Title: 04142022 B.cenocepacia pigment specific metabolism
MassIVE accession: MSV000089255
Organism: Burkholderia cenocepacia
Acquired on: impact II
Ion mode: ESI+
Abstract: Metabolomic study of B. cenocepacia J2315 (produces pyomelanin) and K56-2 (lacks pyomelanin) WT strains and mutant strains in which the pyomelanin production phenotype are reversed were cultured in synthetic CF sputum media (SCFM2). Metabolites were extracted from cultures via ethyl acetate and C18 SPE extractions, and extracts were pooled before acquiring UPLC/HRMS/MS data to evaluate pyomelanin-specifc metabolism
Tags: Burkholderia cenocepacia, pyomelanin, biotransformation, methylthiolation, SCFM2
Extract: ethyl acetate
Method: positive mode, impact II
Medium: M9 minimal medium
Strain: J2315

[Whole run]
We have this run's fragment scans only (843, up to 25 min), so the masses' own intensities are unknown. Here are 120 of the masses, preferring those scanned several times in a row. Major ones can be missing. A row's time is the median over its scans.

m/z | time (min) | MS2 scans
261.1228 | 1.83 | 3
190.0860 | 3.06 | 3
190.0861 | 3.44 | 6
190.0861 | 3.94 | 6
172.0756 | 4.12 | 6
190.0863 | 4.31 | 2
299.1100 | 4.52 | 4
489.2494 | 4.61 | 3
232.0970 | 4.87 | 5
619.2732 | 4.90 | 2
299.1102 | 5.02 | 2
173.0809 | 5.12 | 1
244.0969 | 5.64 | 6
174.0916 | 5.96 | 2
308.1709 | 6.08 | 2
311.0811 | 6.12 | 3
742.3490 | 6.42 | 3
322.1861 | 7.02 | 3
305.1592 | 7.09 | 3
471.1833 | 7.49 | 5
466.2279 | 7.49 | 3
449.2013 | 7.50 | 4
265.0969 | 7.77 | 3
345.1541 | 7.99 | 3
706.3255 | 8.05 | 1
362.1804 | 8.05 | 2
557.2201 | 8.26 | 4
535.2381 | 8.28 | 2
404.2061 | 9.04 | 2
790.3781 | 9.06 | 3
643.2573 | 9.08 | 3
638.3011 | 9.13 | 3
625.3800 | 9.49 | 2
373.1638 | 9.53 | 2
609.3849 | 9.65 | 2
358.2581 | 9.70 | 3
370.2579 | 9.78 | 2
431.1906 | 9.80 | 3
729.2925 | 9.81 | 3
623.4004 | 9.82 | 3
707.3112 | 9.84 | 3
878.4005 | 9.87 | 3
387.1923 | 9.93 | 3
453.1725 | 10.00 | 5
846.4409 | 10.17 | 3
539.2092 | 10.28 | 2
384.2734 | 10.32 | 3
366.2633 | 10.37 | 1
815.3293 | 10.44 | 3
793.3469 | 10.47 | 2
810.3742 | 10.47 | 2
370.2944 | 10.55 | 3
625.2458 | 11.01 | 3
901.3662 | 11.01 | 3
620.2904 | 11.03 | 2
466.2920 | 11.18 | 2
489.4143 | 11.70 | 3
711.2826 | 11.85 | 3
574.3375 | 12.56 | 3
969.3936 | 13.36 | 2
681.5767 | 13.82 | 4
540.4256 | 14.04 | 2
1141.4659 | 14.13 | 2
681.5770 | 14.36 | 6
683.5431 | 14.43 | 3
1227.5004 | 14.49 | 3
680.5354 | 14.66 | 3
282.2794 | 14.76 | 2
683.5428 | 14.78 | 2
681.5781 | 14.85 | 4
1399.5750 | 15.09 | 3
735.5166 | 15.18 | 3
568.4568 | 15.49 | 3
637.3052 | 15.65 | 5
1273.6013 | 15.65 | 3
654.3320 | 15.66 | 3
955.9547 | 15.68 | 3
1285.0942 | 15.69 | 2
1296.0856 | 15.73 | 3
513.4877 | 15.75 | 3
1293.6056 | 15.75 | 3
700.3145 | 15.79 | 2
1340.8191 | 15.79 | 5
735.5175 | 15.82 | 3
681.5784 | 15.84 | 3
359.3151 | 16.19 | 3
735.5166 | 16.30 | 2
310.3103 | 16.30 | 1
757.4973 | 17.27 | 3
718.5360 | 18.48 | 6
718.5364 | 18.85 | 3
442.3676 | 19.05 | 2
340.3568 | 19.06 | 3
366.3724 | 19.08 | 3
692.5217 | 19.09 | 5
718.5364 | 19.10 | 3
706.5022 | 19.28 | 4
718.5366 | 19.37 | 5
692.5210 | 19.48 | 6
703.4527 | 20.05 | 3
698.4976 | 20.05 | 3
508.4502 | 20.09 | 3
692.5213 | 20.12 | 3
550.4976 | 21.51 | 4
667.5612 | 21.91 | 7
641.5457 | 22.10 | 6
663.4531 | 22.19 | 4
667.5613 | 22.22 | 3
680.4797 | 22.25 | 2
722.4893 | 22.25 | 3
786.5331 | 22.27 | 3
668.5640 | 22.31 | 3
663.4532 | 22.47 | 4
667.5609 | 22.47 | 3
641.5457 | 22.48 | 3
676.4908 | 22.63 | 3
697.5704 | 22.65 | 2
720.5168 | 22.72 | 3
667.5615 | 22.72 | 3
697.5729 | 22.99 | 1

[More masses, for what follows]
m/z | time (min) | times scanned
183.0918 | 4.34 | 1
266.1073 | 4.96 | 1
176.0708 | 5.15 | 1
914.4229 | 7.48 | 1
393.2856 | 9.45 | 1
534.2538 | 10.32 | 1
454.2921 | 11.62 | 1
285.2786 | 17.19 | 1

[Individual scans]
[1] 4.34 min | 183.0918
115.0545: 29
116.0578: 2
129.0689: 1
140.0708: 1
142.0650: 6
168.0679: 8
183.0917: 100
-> Harman, Cc1nccc2c1[nH]c1ccccc12; C12H10N2, [M+H]+. No standard was run. Class: Harmala alkaloids.
Peaks: 183.0917 precursor | 168.0679 C11H8N2+• | 142.0650 C10H8N+ | 115.0545 C9H7+
Possible structures for C12H10N2 [M+H]+ (probability): 92% Harman, Cc1nccc2c1[nH]c1ccccc12 | 8% other

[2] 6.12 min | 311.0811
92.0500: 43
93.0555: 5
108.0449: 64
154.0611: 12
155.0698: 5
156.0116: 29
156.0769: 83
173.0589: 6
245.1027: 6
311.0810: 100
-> Neutral formula C12H14N4O4S ([M+H]+); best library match Sulfadimethoxine, SMILES COc1cc(NS(=O)(=O)c2ccc(N)cc2)nc(OC)n1. The isomer Sulfadoxine (COc1ncnc(NS(=O)(=O)c2ccc(N)cc2)c1OC) fits about as well. (Benzenoids / Benzene and substituted derivatives).
Peaks: 311.0810 precursor | 245.1027 C12H13N4O2+ | 156.0769 C6H10N3O2+ | 156.0116 C6H6NO2S+ | 155.0698 C8H11O3+ | 154.0611 C6H8N3O2+ | 108.0449 C6H6NO+ | 92.0500 C6H6N+

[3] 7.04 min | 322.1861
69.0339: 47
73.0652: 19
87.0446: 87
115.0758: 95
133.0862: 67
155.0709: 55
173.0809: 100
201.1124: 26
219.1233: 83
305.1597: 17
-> [M+NH4]+ of C14H24O7; best candidate, uncertain: CCOC(=O)CC(C)OC(=O)CC(C)OC(=O)CC(C)O. Class: Carboxylic acids and derivatives.
Peaks: 305.1597 C14H25O7+ | 219.1233 C10H19O5+ | 201.1124 C10H17O4+ | 173.0809 C8H13O4+ | 155.0709 C8H11O3+ | 133.0862 C6H13O3+ | 115.0758 C6H11O2+ | 87.0446 C4H7O2+ | 73.0652 C4H9O+ | 69.0339 C4H5O+
Possible structures for C14H24O7 [M+NH4]+ (probability): 54% CCOC(=O)CC(C)OC(=O)CC(C)OC(=O)CC(C)O | 46% other

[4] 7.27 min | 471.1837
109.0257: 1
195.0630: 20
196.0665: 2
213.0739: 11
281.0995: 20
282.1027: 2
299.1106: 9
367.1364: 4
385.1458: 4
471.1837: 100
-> [M+Na]+ of C20H32O11, probably CC(O)CC(=O)OC(C)CC(=O)OC(C)CC(=O)OC(C)CC(=O)OC(C)CC(=O)O. Class: Carboxylic acids and derivatives.
Peaks: 471.1837 precursor | 367.1364 C16H24NaO8+ | 299.1106 C12H20NaO7+ | 281.0995 C12H18NaO6+ | 213.0739 C8H14NaO5+ | 195.0630 C8H12NaO4+ | 109.0257 C4H6NaO2+
Possible structures for C20H32O11 [M+Na]+ (probability): 78% CC(O)CC(=O)OC(C)CC(=O)OC(C)CC(=O)OC(C)CC(=O)OC(C)CC(=O)O | 22% other

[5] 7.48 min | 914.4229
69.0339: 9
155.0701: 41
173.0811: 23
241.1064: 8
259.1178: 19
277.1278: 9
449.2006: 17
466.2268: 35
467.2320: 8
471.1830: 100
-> This mass peaks at the same time as that of scan 4, and the two masses fit one molecule, C20H32O11, as [M+Na]+ there and [2M+NH4]+ here. [2M+NH4]+ of C20H32O11, probably CC(O)CC(=O)OC(C)CC(=O)OC(C)CC(=O)OC(C)CC(=O)OC(C)CC(=O)O. Class: Carboxylic acids and derivatives. This ion alone may not settle the call.
Peaks: 471.1830 C29H27O6+ | 449.2006 C30H27NO3+• | 277.1278 C12H21O7+ | 259.1178 C12H19O6+ | 173.0811 C8H13O4+ | 155.0701 C8H11O3+ | 69.0339 C4H5O+

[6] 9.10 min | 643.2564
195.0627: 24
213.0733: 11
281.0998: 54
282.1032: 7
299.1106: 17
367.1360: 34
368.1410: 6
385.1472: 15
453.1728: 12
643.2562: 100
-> [M+Na]+ of C28H44O15, probably CC(O)CC(=O)OC(C)CC(=O)OC(C)CC(=O)OC(C)CC(=O)OC(C)CC(=O)OC(C)CC(=O)OC(C)CC(=O)O. Class: Carboxylic acids and derivatives.
Peaks: 643.2562 precursor | 453.1728 C20H30NaO10+ | 385.1472 C16H26NaO9+ | 367.1360 C16H24NaO8+ | 299.1106 C12H20NaO7+ | 281.0998 C12H18NaO6+ | 213.0733 C8H14NaO5+ | 195.0627 C8H12NaO4+
Possible structures for C28H44O15 [M+Na]+ (probability): 80% CC(O)CC(=O)OC(C)CC(=O)OC(C)CC(=O)OC(C)CC(=O)OC(C)CC(=O)OC(C)CC(=O)OC(C)CC(=O)O | 20% other

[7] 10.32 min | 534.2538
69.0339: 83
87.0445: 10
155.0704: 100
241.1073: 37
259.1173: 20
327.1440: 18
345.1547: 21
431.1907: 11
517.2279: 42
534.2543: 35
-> [M+NH4]+ of C24H36O12; best candidate, uncertain: CC1CC(=O)OC(C)CC(=O)OC(C)CC(=O)OC(C)CC(=O)OC(C)CC(=O)OC(C)CC(=O)O1.
Peaks: 534.2543 precursor | 517.2279 C24H37O12+ | 431.1907 C20H31O10+ | 345.1547 C16H25O8+ | 327.1440 C16H23O7+ | 259.1173 C12H19O6+ | 241.1073 C12H17O5+ | 155.0704 C8H11O3+ | 87.0445 C4H7O2+ | 69.0339 C4H5O+
Possible structures for C24H36O12 [M+NH4]+ (probability): 53% CC1CC(=O)OC(C)CC(=O)OC(C)CC(=O)OC(C)CC(=O)OC(C)CC(=O)OC(C)CC(=O)O1 | 47% other

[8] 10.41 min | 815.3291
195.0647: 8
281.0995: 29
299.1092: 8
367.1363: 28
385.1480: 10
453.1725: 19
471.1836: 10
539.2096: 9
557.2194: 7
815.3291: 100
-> [M+Na]+ of C36H56O19, probably CC(O)CC(=O)OC(C)CC(=O)OC(C)CC(=O)OC(C)CC(=O)OC(C)CC(=O)OC(C)CC(=O)OC(C)CC(=O)OC(C)CC(=O)OC(C)CC(=O)O. Class: Carboxylic acids and derivatives.
Peaks: 815.3291 precursor | 557.2194 C24H38NaO13+ | 539.2096 C24H36NaO12+ | 471.1836 C20H32NaO11+ | 453.1725 C20H30NaO10+ | 385.1480 C16H26NaO9+ | 367.1363 C16H24NaO8+ | 281.0995 C12H18NaO6+ | 195.0647 C10H11O4+
Possible structures for C36H56O19 [M+Na]+ (probability): 79% CC(O)CC(=O)OC(C)CC(=O)OC(C)CC(=O)OC(C)CC(=O)OC(C)CC(=O)OC(C)CC(=O)OC(C)CC(=O)OC(C)CC(=O)OC(C)CC(=O)O | 21% other

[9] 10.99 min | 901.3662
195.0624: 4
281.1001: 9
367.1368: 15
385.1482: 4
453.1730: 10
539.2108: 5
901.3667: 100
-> [M+Na]+ of C40H62O21, probably CC(O)CC(=O)OC(C)CC(=O)OC(C)CC(=O)OC(C)CC(=O)OC(C)CC(=O)OC(C)CC(=O)OC(C)CC(=O)OC(C)CC(=O)OC(C)CC(=O)OC(C)CC(=O)O. Class: Carboxylic acids and derivatives.
Peaks: 901.3667 precursor | 539.2108 C24H36NaO12+ | 453.1730 C20H30NaO10+ | 385.1482 C16H26NaO9+ | 367.1368 C16H24NaO8+ | 281.1001 C12H18NaO6+ | 195.0624 C8H12NaO4+
Possible structures for C40H62O21 [M+Na]+ (probability): 75% CC(O)CC(=O)OC(C)CC(=O)OC(C)CC(=O)OC(C)CC(=O)OC(C)CC(=O)OC(C)CC(=O)OC(C)CC(=O)OC(C)CC(=O)OC(C)CC(=O)OC(C)CC(=O)O | 25% other

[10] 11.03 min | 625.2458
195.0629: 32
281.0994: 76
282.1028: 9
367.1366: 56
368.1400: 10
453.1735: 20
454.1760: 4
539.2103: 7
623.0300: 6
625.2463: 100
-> [M+Na]+ of C28H42O14; best candidate, uncertain: CC1CC(=O)OC(C)CC(=O)OC(C)CC(=O)OC(C)CC(=O)OC(C)CC(=O)OC(C)CC(=O)OC(C)CC(=O)O1. Class: Carboxylic acids and derivatives.
Peaks: 625.2463 precursor | 539.2103 C24H36NaO12+ | 453.1735 C20H30NaO10+ | 367.1366 C16H24NaO8+ | 281.0994 C12H18NaO6+ | 195.0629 C8H12NaO4+
Possible structures for C28H42O14 [M+Na]+ (probability): 59% CC1CC(=O)OC(C)CC(=O)OC(C)CC(=O)OC(C)CC(=O)OC(C)CC(=O)OC(C)CC(=O)OC(C)CC(=O)O1 | 6% CCC1OC(=O)C(CC)OC(=O)C(CC)OC(=O)C(CC)OC(=O)C(CC)OC(=O)C(CC)OC(=O)C(CC)OC1=O | 35% other

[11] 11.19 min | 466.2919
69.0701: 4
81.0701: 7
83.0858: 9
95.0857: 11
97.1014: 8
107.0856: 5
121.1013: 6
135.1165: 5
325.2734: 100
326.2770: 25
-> Lipid: LPE 17:1 (C22H44NO7P, [M+H]+).
Peaks: 325.2734 C20H37O3+ | 135.1165 C10H15+ | 121.1013 C9H13+ | 107.0856 C8H11+ | 97.1014 C7H13+ | 95.0857 C7H11+ | 83.0858 C6H11+ | 81.0701 C6H9+ | 69.0701 C5H9+

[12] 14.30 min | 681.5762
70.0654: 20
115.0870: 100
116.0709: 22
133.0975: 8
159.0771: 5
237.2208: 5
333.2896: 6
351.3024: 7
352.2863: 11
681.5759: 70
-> [M+H]+ of C40H76N2O6; a weak lead is CCCCCCCCCCCCCC(CC(=O)NC(CCCN)C(=O)O)OC(=O)CC(O)CCCCCCCC1CC1CCCCCC or something close to it. Class: Carboxylic acids and derivatives.
Peaks: 681.5759 precursor | 352.2863 C21H38NO3+ | 351.3024 C21H39N2O2+ | 333.2896 C21H37N2O+ | 237.2208 C16H29O+ | 159.0771 C6H11N2O3+ | 133.0975 C5H13N2O2+ | 116.0709 C5H10NO2+ | 115.0870 C5H11N2O+ | 70.0654 C4H8N+

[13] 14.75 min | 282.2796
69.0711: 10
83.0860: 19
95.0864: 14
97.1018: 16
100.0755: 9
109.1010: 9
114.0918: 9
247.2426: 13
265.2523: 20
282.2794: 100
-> Lipid FA 18:1 amide (C18H35NO, [M+H]+), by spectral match. Compound class: fatty acid amide.
Peaks: 282.2794 precursor | 265.2523 C18H33O+ | 247.2426 C18H31+ | 114.0918 C6H12NO+ | 109.1010 C8H13+ | 100.0755 C5H10NO+ | 97.1018 C7H13+ | 95.0864 C7H11+ | 83.0860 C6H11+

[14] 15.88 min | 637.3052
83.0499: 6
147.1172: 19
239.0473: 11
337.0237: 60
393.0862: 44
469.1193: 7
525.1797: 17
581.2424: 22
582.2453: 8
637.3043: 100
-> [M+H]+ of C33H50O8P2; best candidate, uncertain: CC(C)(C)c1ccc(OP2(=O)OCC3(CO2)COP(=O)(Oc2ccc(C(C)(C)C)cc2C(C)(C)C)OC3)c(C(C)(C)C)c1.
Peaks: 637.3043 precursor | 581.2424 C29H43O8P2+ | 525.1797 C25H35O8P2+ | 469.1193 C21H27O8P2+ | 393.0862 C15H23O8P2+ | 337.0237 C11H15O8P2+ | 239.0473 C11H12O4P+ | 147.1172 C11H15+ | 83.0499 C5H7O+
Possible structures for C33H50O8P2 [M+H]+ (probability): 63% CC(C)(C)c1ccc(OP2(=O)OCC3(CO2)COP(=O)(Oc2ccc(C(C)(C)C)cc2C(C)(C)C)OC3)c(C(C)(C)C)c1 | 37% other

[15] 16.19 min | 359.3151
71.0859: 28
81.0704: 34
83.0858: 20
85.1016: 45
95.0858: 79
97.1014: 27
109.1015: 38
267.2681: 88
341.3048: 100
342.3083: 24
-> Lipid MG 18:0 (C21H42O4, [M+H]+), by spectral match. Belongs to monoacylglycerol.
Peaks: 341.3048 C21H41O3+ | 267.2681 C18H35O+ | 109.1015 C8H13+ | 97.1014 C7H13+ | 95.0858 C7H11+ | 85.1016 C6H13+ | 83.0858 C6H11+ | 81.0704 C6H9+ | 71.0859 C5H11+

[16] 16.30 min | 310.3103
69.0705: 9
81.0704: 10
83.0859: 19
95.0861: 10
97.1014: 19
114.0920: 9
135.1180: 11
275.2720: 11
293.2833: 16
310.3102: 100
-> Probably FA 20:1 amide, C20H39NO, as [M+H]+.
Peaks: 310.3102 precursor | 293.2833 C20H37O+ | 135.1180 C10H15+ | 114.0920 C6H12NO+ | 97.1014 C7H13+ | 95.0861 C7H11+ | 83.0859 C6H11+ | 81.0704 C6H9+ | 69.0705 C5H9+

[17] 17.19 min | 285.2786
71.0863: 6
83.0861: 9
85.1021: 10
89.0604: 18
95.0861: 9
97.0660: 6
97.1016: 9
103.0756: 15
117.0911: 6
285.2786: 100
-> [M+H]+ of C18H36O2; a weak lead is stearic acid, CCCCCCCCCCCCCCCCCC(=O)O or something close to it. Class: Fatty Acyls.
Peaks: 285.2786 precursor | 117.0911 C6H13O2+ | 103.0756 C5H11O2+ | 97.1016 C7H13+ | 95.0861 C7H11+ | 85.1021 C6H13+ | 83.0861 C6H11+ | 71.0863 C5H11+

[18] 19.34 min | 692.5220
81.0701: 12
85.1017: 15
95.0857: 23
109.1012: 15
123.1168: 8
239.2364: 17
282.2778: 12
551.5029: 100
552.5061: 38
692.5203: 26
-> Fragments are those of a phosphatidylethanolamine. Mass fits PE 32:0, C37H74NO8P, as [M+H]+.
Peaks: 692.5203 precursor | 551.5029 C35H67O4+ | 239.2364 C16H31O+ | 123.1168 C9H15+ | 109.1012 C8H13+ | 95.0857 C7H11+ | 85.1017 C6H13+ | 81.0701 C6H9+

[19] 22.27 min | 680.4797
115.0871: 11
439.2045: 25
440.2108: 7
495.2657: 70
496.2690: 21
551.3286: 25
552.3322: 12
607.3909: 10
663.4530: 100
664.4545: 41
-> [M+NH4]+ of C42H63O4P, probably Tris(2,4-di-tert-butylphenyl)phosphate, CC(C)(C)c1ccc(OP(=O)(Oc2ccc(C(C)(C)C)cc2C(C)(C)C)Oc2ccc(C(C)(C)C)cc2C(C)(C)C)c(C(C)(C)C)c1. Class: Organic phosphoric acids and derivatives.
Peaks: 663.4530 C42H64O4P+ | 607.3909 C38H56O4P+ | 551.3286 C34H48O4P+ | 495.2657 C30H40O4P+ | 439.2045 C26H32O4P+
Possible structures for C42H63O4P [M+NH4]+ (probability): 83% Tris(2,4-di-tert-butylphenyl)phosphate, CC(C)(C)c1ccc(OP(=O)(Oc2ccc(C(C)(C)C)cc2C(C)(C)C)Oc2ccc(C(C)(C)C)cc2C(C)(C)C)c(C(C)(C)C)c1 | 17% other

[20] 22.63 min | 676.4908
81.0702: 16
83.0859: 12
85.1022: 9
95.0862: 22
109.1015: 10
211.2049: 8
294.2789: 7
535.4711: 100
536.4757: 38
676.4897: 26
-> PE 31:1, C36H70NO8P, [M+H]+; phosphatidylethanolamine by its class-specific fragments.
Peaks: 676.4897 precursor | 535.4711 C34H63O4+ | 294.2789 C19H36NO+ | 109.1015 C8H13+ | 95.0862 C7H11+ | 85.1022 C6H13+ | 83.0859 C6H11+ | 81.0702 C6H9+

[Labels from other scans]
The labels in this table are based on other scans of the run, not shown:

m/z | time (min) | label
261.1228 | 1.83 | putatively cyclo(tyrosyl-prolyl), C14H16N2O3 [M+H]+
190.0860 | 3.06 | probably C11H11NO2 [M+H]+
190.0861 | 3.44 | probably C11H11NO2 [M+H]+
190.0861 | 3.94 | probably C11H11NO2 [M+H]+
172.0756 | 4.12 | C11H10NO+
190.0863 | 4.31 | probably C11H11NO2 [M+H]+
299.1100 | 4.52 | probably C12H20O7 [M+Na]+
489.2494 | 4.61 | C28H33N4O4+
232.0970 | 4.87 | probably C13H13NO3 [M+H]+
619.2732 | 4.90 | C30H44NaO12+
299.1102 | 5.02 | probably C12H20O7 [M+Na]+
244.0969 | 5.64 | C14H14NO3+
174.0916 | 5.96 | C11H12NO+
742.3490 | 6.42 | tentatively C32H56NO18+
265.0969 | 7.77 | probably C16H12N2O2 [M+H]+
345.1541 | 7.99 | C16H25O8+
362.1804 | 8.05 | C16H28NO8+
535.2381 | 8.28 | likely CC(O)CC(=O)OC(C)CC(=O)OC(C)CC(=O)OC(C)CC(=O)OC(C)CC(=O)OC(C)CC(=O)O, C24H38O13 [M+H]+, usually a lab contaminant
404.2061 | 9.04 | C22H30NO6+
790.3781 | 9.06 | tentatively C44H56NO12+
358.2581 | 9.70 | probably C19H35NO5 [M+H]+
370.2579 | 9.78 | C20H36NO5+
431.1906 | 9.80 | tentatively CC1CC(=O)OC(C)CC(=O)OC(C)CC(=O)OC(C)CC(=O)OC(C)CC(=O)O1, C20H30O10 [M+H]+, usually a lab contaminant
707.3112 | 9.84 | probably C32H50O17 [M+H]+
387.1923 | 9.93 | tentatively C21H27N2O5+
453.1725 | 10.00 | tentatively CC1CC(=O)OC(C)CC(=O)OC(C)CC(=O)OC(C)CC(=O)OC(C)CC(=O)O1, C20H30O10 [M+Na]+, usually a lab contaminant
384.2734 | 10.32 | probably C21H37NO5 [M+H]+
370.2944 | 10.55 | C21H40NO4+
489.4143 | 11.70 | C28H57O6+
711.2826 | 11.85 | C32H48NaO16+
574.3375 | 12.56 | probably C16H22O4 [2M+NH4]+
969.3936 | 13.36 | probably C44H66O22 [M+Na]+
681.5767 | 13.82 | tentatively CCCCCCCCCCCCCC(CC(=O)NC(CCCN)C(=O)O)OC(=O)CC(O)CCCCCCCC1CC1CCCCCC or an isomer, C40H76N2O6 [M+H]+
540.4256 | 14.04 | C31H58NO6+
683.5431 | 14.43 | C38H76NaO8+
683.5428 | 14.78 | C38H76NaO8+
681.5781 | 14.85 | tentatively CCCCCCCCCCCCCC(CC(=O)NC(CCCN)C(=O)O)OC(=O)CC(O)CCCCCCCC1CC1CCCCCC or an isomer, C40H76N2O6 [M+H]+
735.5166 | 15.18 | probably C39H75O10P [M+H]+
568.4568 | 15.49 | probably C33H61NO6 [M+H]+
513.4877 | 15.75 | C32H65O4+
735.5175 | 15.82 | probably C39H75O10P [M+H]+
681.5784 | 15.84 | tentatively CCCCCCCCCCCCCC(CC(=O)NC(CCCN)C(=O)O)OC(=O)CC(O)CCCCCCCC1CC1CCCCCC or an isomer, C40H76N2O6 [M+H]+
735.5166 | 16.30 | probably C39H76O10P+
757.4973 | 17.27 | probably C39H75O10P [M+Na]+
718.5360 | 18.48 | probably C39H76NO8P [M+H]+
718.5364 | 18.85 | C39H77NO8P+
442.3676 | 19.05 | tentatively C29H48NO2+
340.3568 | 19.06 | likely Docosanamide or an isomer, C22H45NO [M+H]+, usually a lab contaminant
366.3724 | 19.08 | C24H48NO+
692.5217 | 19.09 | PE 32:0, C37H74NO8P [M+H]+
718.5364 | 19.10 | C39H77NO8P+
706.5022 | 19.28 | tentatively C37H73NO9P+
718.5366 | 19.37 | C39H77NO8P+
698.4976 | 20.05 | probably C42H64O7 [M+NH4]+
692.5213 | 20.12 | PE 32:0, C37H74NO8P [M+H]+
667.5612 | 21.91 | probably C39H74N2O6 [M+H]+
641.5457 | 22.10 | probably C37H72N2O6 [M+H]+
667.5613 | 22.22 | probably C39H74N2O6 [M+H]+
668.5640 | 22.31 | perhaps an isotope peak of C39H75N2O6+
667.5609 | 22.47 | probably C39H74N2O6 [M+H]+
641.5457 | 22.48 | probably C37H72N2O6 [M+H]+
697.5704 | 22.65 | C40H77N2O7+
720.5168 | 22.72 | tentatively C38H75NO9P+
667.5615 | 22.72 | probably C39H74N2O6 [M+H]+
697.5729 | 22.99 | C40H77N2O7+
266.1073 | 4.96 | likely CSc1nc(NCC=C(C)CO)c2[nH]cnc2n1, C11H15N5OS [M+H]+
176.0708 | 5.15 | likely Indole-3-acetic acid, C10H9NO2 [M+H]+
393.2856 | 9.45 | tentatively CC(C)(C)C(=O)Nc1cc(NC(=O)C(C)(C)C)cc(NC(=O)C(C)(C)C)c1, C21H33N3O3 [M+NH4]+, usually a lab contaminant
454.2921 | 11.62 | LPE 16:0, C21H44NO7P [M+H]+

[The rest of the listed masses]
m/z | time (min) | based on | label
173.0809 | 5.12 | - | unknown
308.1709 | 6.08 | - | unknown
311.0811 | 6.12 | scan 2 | putatively Sulfadimethoxine or an isomer, C12H14N4O4S [M+H]+, often an added standard
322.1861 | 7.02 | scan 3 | tentatively CCOC(=O)CC(C)OC(=O)CC(C)OC(=O)CC(C)O, C14H24O7 [M+NH4]+, usually a lab contaminant
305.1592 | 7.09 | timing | probably [M+H]+ of the molecule that gives 322.1861 (tentatively CCOC(=O)CC(C)OC(=O)CC(C)OC(=O)CC(C)O), usually a lab contaminant
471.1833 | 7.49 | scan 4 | likely CC(O)CC(=O)OC(C)CC(=O)OC(C)CC(=O)OC(C)CC(=O)OC(C)CC(=O)O, C20H32O11 [M+Na]+
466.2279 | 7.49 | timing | probably [M+NH4]+ of the molecule that gives 471.1833 (C20H32O11)
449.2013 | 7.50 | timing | probably [M+H]+ of the molecule that gives 471.1833 (C20H32O11)
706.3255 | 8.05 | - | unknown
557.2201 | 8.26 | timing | probably [M+Na]+ of the molecule that gives 535.2381 (C24H38O13), usually a lab contaminant
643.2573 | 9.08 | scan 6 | likely CC(O)CC(=O)OC(C)CC(=O)OC(C)CC(=O)OC(C)CC(=O)OC(C)CC(=O)OC(C)CC(=O)OC(C)CC(=O)O, C28H44O15 [M+Na]+, usually a lab contaminant
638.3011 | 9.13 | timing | probably [M+NH4]+ of the molecule that gives 643.2573 (C28H44O15), usually a lab contaminant
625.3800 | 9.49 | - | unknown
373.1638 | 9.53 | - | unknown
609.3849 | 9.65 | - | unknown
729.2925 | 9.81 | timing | probably [M+Na]+ of the molecule that gives 707.3112 (C32H50O17)
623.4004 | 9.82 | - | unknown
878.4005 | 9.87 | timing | probably [2M+NH4]+ of the molecule that gives 431.1906 (C20H30O10), usually a lab contaminant
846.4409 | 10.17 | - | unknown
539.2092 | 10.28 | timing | probably [M+Na]+ of the molecule that gives 534.2538 (C24H36O12), usually a lab contaminant
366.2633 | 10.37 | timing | probably [M+H-H2O]+ of the molecule that gives 384.2734 (C21H37NO5)
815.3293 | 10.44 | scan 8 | likely CC(O)CC(=O)OC(C)CC(=O)OC(C)CC(=O)OC(C)CC(=O)OC(C)CC(=O)OC(C)CC(=O)OC(C)CC(=O)OC(C)CC(=O)OC(C)CC(=O)O, C36H56O19 [M+Na]+, usually a lab contaminant
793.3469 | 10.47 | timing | probably [M+H]+ of the molecule that gives 815.3293 (C36H56O19), usually a lab contaminant
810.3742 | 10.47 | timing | probably [M+NH4]+ of the molecule that gives 815.3293 (C36H56O19), usually a lab contaminant
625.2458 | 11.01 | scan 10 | tentatively CC1CC(=O)OC(C)CC(=O)OC(C)CC(=O)OC(C)CC(=O)OC(C)CC(=O)OC(C)CC(=O)OC(C)CC(=O)O1, C28H42O14 [M+Na]+, usually a lab contaminant
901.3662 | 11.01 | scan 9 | likely CC(O)CC(=O)OC(C)CC(=O)OC(C)CC(=O)OC(C)CC(=O)OC(C)CC(=O)OC(C)CC(=O)OC(C)CC(=O)OC(C)CC(=O)OC(C)CC(=O)OC(C)CC(=O)O, C40H62O21 [M+Na]+
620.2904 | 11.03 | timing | probably [M+NH4]+ of the molecule that gives 625.2458 (C28H42O14), usually a lab contaminant
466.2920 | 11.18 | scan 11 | LPE 17:1, C22H44NO7P [M+H]+
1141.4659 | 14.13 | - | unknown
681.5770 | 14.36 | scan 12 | tentatively CCCCCCCCCCCCCC(CC(=O)NC(CCCN)C(=O)O)OC(=O)CC(O)CCCCCCCC1CC1CCCCCC or an isomer, C40H76N2O6 [M+H]+
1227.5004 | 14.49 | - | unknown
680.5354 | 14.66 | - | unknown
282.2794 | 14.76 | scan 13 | putatively FA 18:1 amide, C18H35NO [M+H]+, usually a lab contaminant
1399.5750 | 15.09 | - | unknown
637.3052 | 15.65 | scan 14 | tentatively CC(C)(C)c1ccc(OP2(=O)OCC3(CO2)COP(=O)(Oc2ccc(C(C)(C)C)cc2C(C)(C)C)OC3)c(C(C)(C)C)c1, C33H50O8P2 [M+H]+, usually a lab contaminant
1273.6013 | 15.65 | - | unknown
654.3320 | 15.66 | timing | probably [M+NH4]+ of the molecule that gives 637.3052 (C33H50O8P2), usually a lab contaminant
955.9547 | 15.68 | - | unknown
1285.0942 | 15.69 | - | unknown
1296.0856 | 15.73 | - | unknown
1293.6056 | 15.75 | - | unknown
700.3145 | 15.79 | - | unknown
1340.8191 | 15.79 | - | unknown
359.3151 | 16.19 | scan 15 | putatively MG 18:0, C21H42O4 [M+H]+
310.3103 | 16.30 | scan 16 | likely FA 20:1 amide, C20H39NO [M+H]+, usually a lab contaminant
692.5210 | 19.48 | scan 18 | PE 32:0, C37H74NO8P [M+H]+
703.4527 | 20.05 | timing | probably [M+Na]+ of the molecule that gives 698.4976 (C42H64O7)
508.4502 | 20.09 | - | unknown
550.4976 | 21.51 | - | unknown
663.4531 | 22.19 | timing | probably [M+H]+ of the molecule that gives 680.4797 (likely Tris(2,4-di-tert-butylphenyl)phosphate), usually a lab contaminant
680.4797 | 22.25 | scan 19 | likely Tris(2,4-di-tert-butylphenyl)phosphate, C42H63O4P [M+NH4]+, usually a lab contaminant
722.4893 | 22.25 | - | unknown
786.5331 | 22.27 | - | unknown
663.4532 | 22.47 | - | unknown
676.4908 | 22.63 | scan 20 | PE 31:1, C36H70NO8P [M+H]+
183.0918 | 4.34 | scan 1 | Harman, C12H10N2 [M+H]+
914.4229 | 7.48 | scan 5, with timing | probably [2M+NH4]+ of the molecule that gives 471.1833 (C20H32O11)
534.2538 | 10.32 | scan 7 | tentatively CC1CC(=O)OC(C)CC(=O)OC(C)CC(=O)OC(C)CC(=O)OC(C)CC(=O)OC(C)CC(=O)O1, C24H36O12 [M+NH4]+, usually a lab contaminant
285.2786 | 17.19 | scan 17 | tentatively stearic acid or an isomer, C18H36O2 [M+H]+

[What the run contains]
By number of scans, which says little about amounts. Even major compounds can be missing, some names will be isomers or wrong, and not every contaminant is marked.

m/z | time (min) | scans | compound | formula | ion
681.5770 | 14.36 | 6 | tentatively CCCCCCCCCCCCCC(CC(=O)NC(CCCN)C(=O)O)OC(=O)CC(O)CCCCCCCC1CC1CCCCCC or an isomer | C40H76N2O6 | [M+H]+
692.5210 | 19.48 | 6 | PE 32:0 | C37H74NO8P | [M+H]+
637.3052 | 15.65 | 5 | tentatively CC(C)(C)c1ccc(OP2(=O)OCC3(CO2)COP(=O)(Oc2ccc(C(C)(C)C)cc2C(C)(C)C)OC3)c(C(C)(C)C)c1, usually a lab contaminant | C33H50O8P2 | [M+H]+
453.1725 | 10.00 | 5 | tentatively CC1CC(=O)OC(C)CC(=O)OC(C)CC(=O)OC(C)CC(=O)OC(C)CC(=O)O1, usually a lab contaminant | C20H30O10 | [M+Na]+
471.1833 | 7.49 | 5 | likely CC(O)CC(=O)OC(C)CC(=O)OC(C)CC(=O)OC(C)CC(=O)OC(C)CC(=O)O | C20H32O11 | [M+Na]+
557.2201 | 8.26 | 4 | likely CC(O)CC(=O)OC(C)CC(=O)OC(C)CC(=O)OC(C)CC(=O)OC(C)CC(=O)OC(C)CC(=O)O, usually a lab contaminant | C24H38O13 | probably [M+Na]+
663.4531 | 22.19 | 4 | likely Tris(2,4-di-tert-butylphenyl)phosphate, usually a lab contaminant | C42H63O4P | probably [M+H]+
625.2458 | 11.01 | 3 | tentatively CC1CC(=O)OC(C)CC(=O)OC(C)CC(=O)OC(C)CC(=O)OC(C)CC(=O)OC(C)CC(=O)OC(C)CC(=O)O1, usually a lab contaminant | C28H42O14 | [M+Na]+
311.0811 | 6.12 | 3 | putatively Sulfadimethoxine or an isomer, often an added standard | C12H14N4O4S | [M+H]+
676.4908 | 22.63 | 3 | PE 31:1 | C36H70NO8P | [M+H]+
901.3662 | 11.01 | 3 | likely CC(O)CC(=O)OC(C)CC(=O)OC(C)CC(=O)OC(C)CC(=O)OC(C)CC(=O)OC(C)CC(=O)OC(C)CC(=O)OC(C)CC(=O)OC(C)CC(=O)OC(C)CC(=O)O | C40H62O21 | [M+Na]+
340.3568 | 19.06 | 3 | likely Docosanamide or an isomer, usually a lab contaminant | C22H45NO | [M+H]+
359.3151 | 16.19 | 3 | putatively MG 18:0 | C21H42O4 | [M+H]+
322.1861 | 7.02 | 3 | tentatively CCOC(=O)CC(C)OC(=O)CC(C)OC(=O)CC(C)O, usually a lab contaminant | C14H24O7 | [M+NH4]+
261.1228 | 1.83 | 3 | putatively cyclo(tyrosyl-prolyl) | C14H16N2O3 | [M+H]+
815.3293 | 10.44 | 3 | likely CC(O)CC(=O)OC(C)CC(=O)OC(C)CC(=O)OC(C)CC(=O)OC(C)CC(=O)OC(C)CC(=O)OC(C)CC(=O)OC(C)CC(=O)OC(C)CC(=O)O, usually a lab contaminant | C36H56O19 | [M+Na]+
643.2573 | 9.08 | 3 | likely CC(O)CC(=O)OC(C)CC(=O)OC(C)CC(=O)OC(C)CC(=O)OC(C)CC(=O)OC(C)CC(=O)OC(C)CC(=O)O, usually a lab contaminant | C28H44O15 | [M+Na]+
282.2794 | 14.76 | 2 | putatively FA 18:1 amide, usually a lab contaminant | C18H35NO | [M+H]+
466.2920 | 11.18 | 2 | LPE 17:1 | C22H44NO7P | [M+H]+
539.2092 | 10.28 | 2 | tentatively CC1CC(=O)OC(C)CC(=O)OC(C)CC(=O)OC(C)CC(=O)OC(C)CC(=O)OC(C)CC(=O)O1, usually a lab contaminant | C24H36O12 | probably [M+Na]+
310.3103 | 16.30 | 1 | likely FA 20:1 amide, usually a lab contaminant | C20H39NO | [M+H]+
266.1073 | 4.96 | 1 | likely CSc1nc(NCC=C(C)CO)c2[nH]cnc2n1 | C11H15N5OS | [M+H]+
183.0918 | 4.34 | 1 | Harman | C12H10N2 | [M+H]+
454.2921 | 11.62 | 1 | LPE 16:0 | C21H44NO7P | [M+H]+
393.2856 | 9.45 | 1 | tentatively CC(C)(C)C(=O)Nc1cc(NC(=O)C(C)(C)C)cc(NC(=O)C(C)(C)C)c1, usually a lab contaminant | C21H33N3O3 | [M+NH4]+
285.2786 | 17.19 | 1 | tentatively stearic acid or an isomer | C18H36O2 | [M+H]+
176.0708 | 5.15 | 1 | likely Indole-3-acetic acid | C10H9NO2 | [M+H]+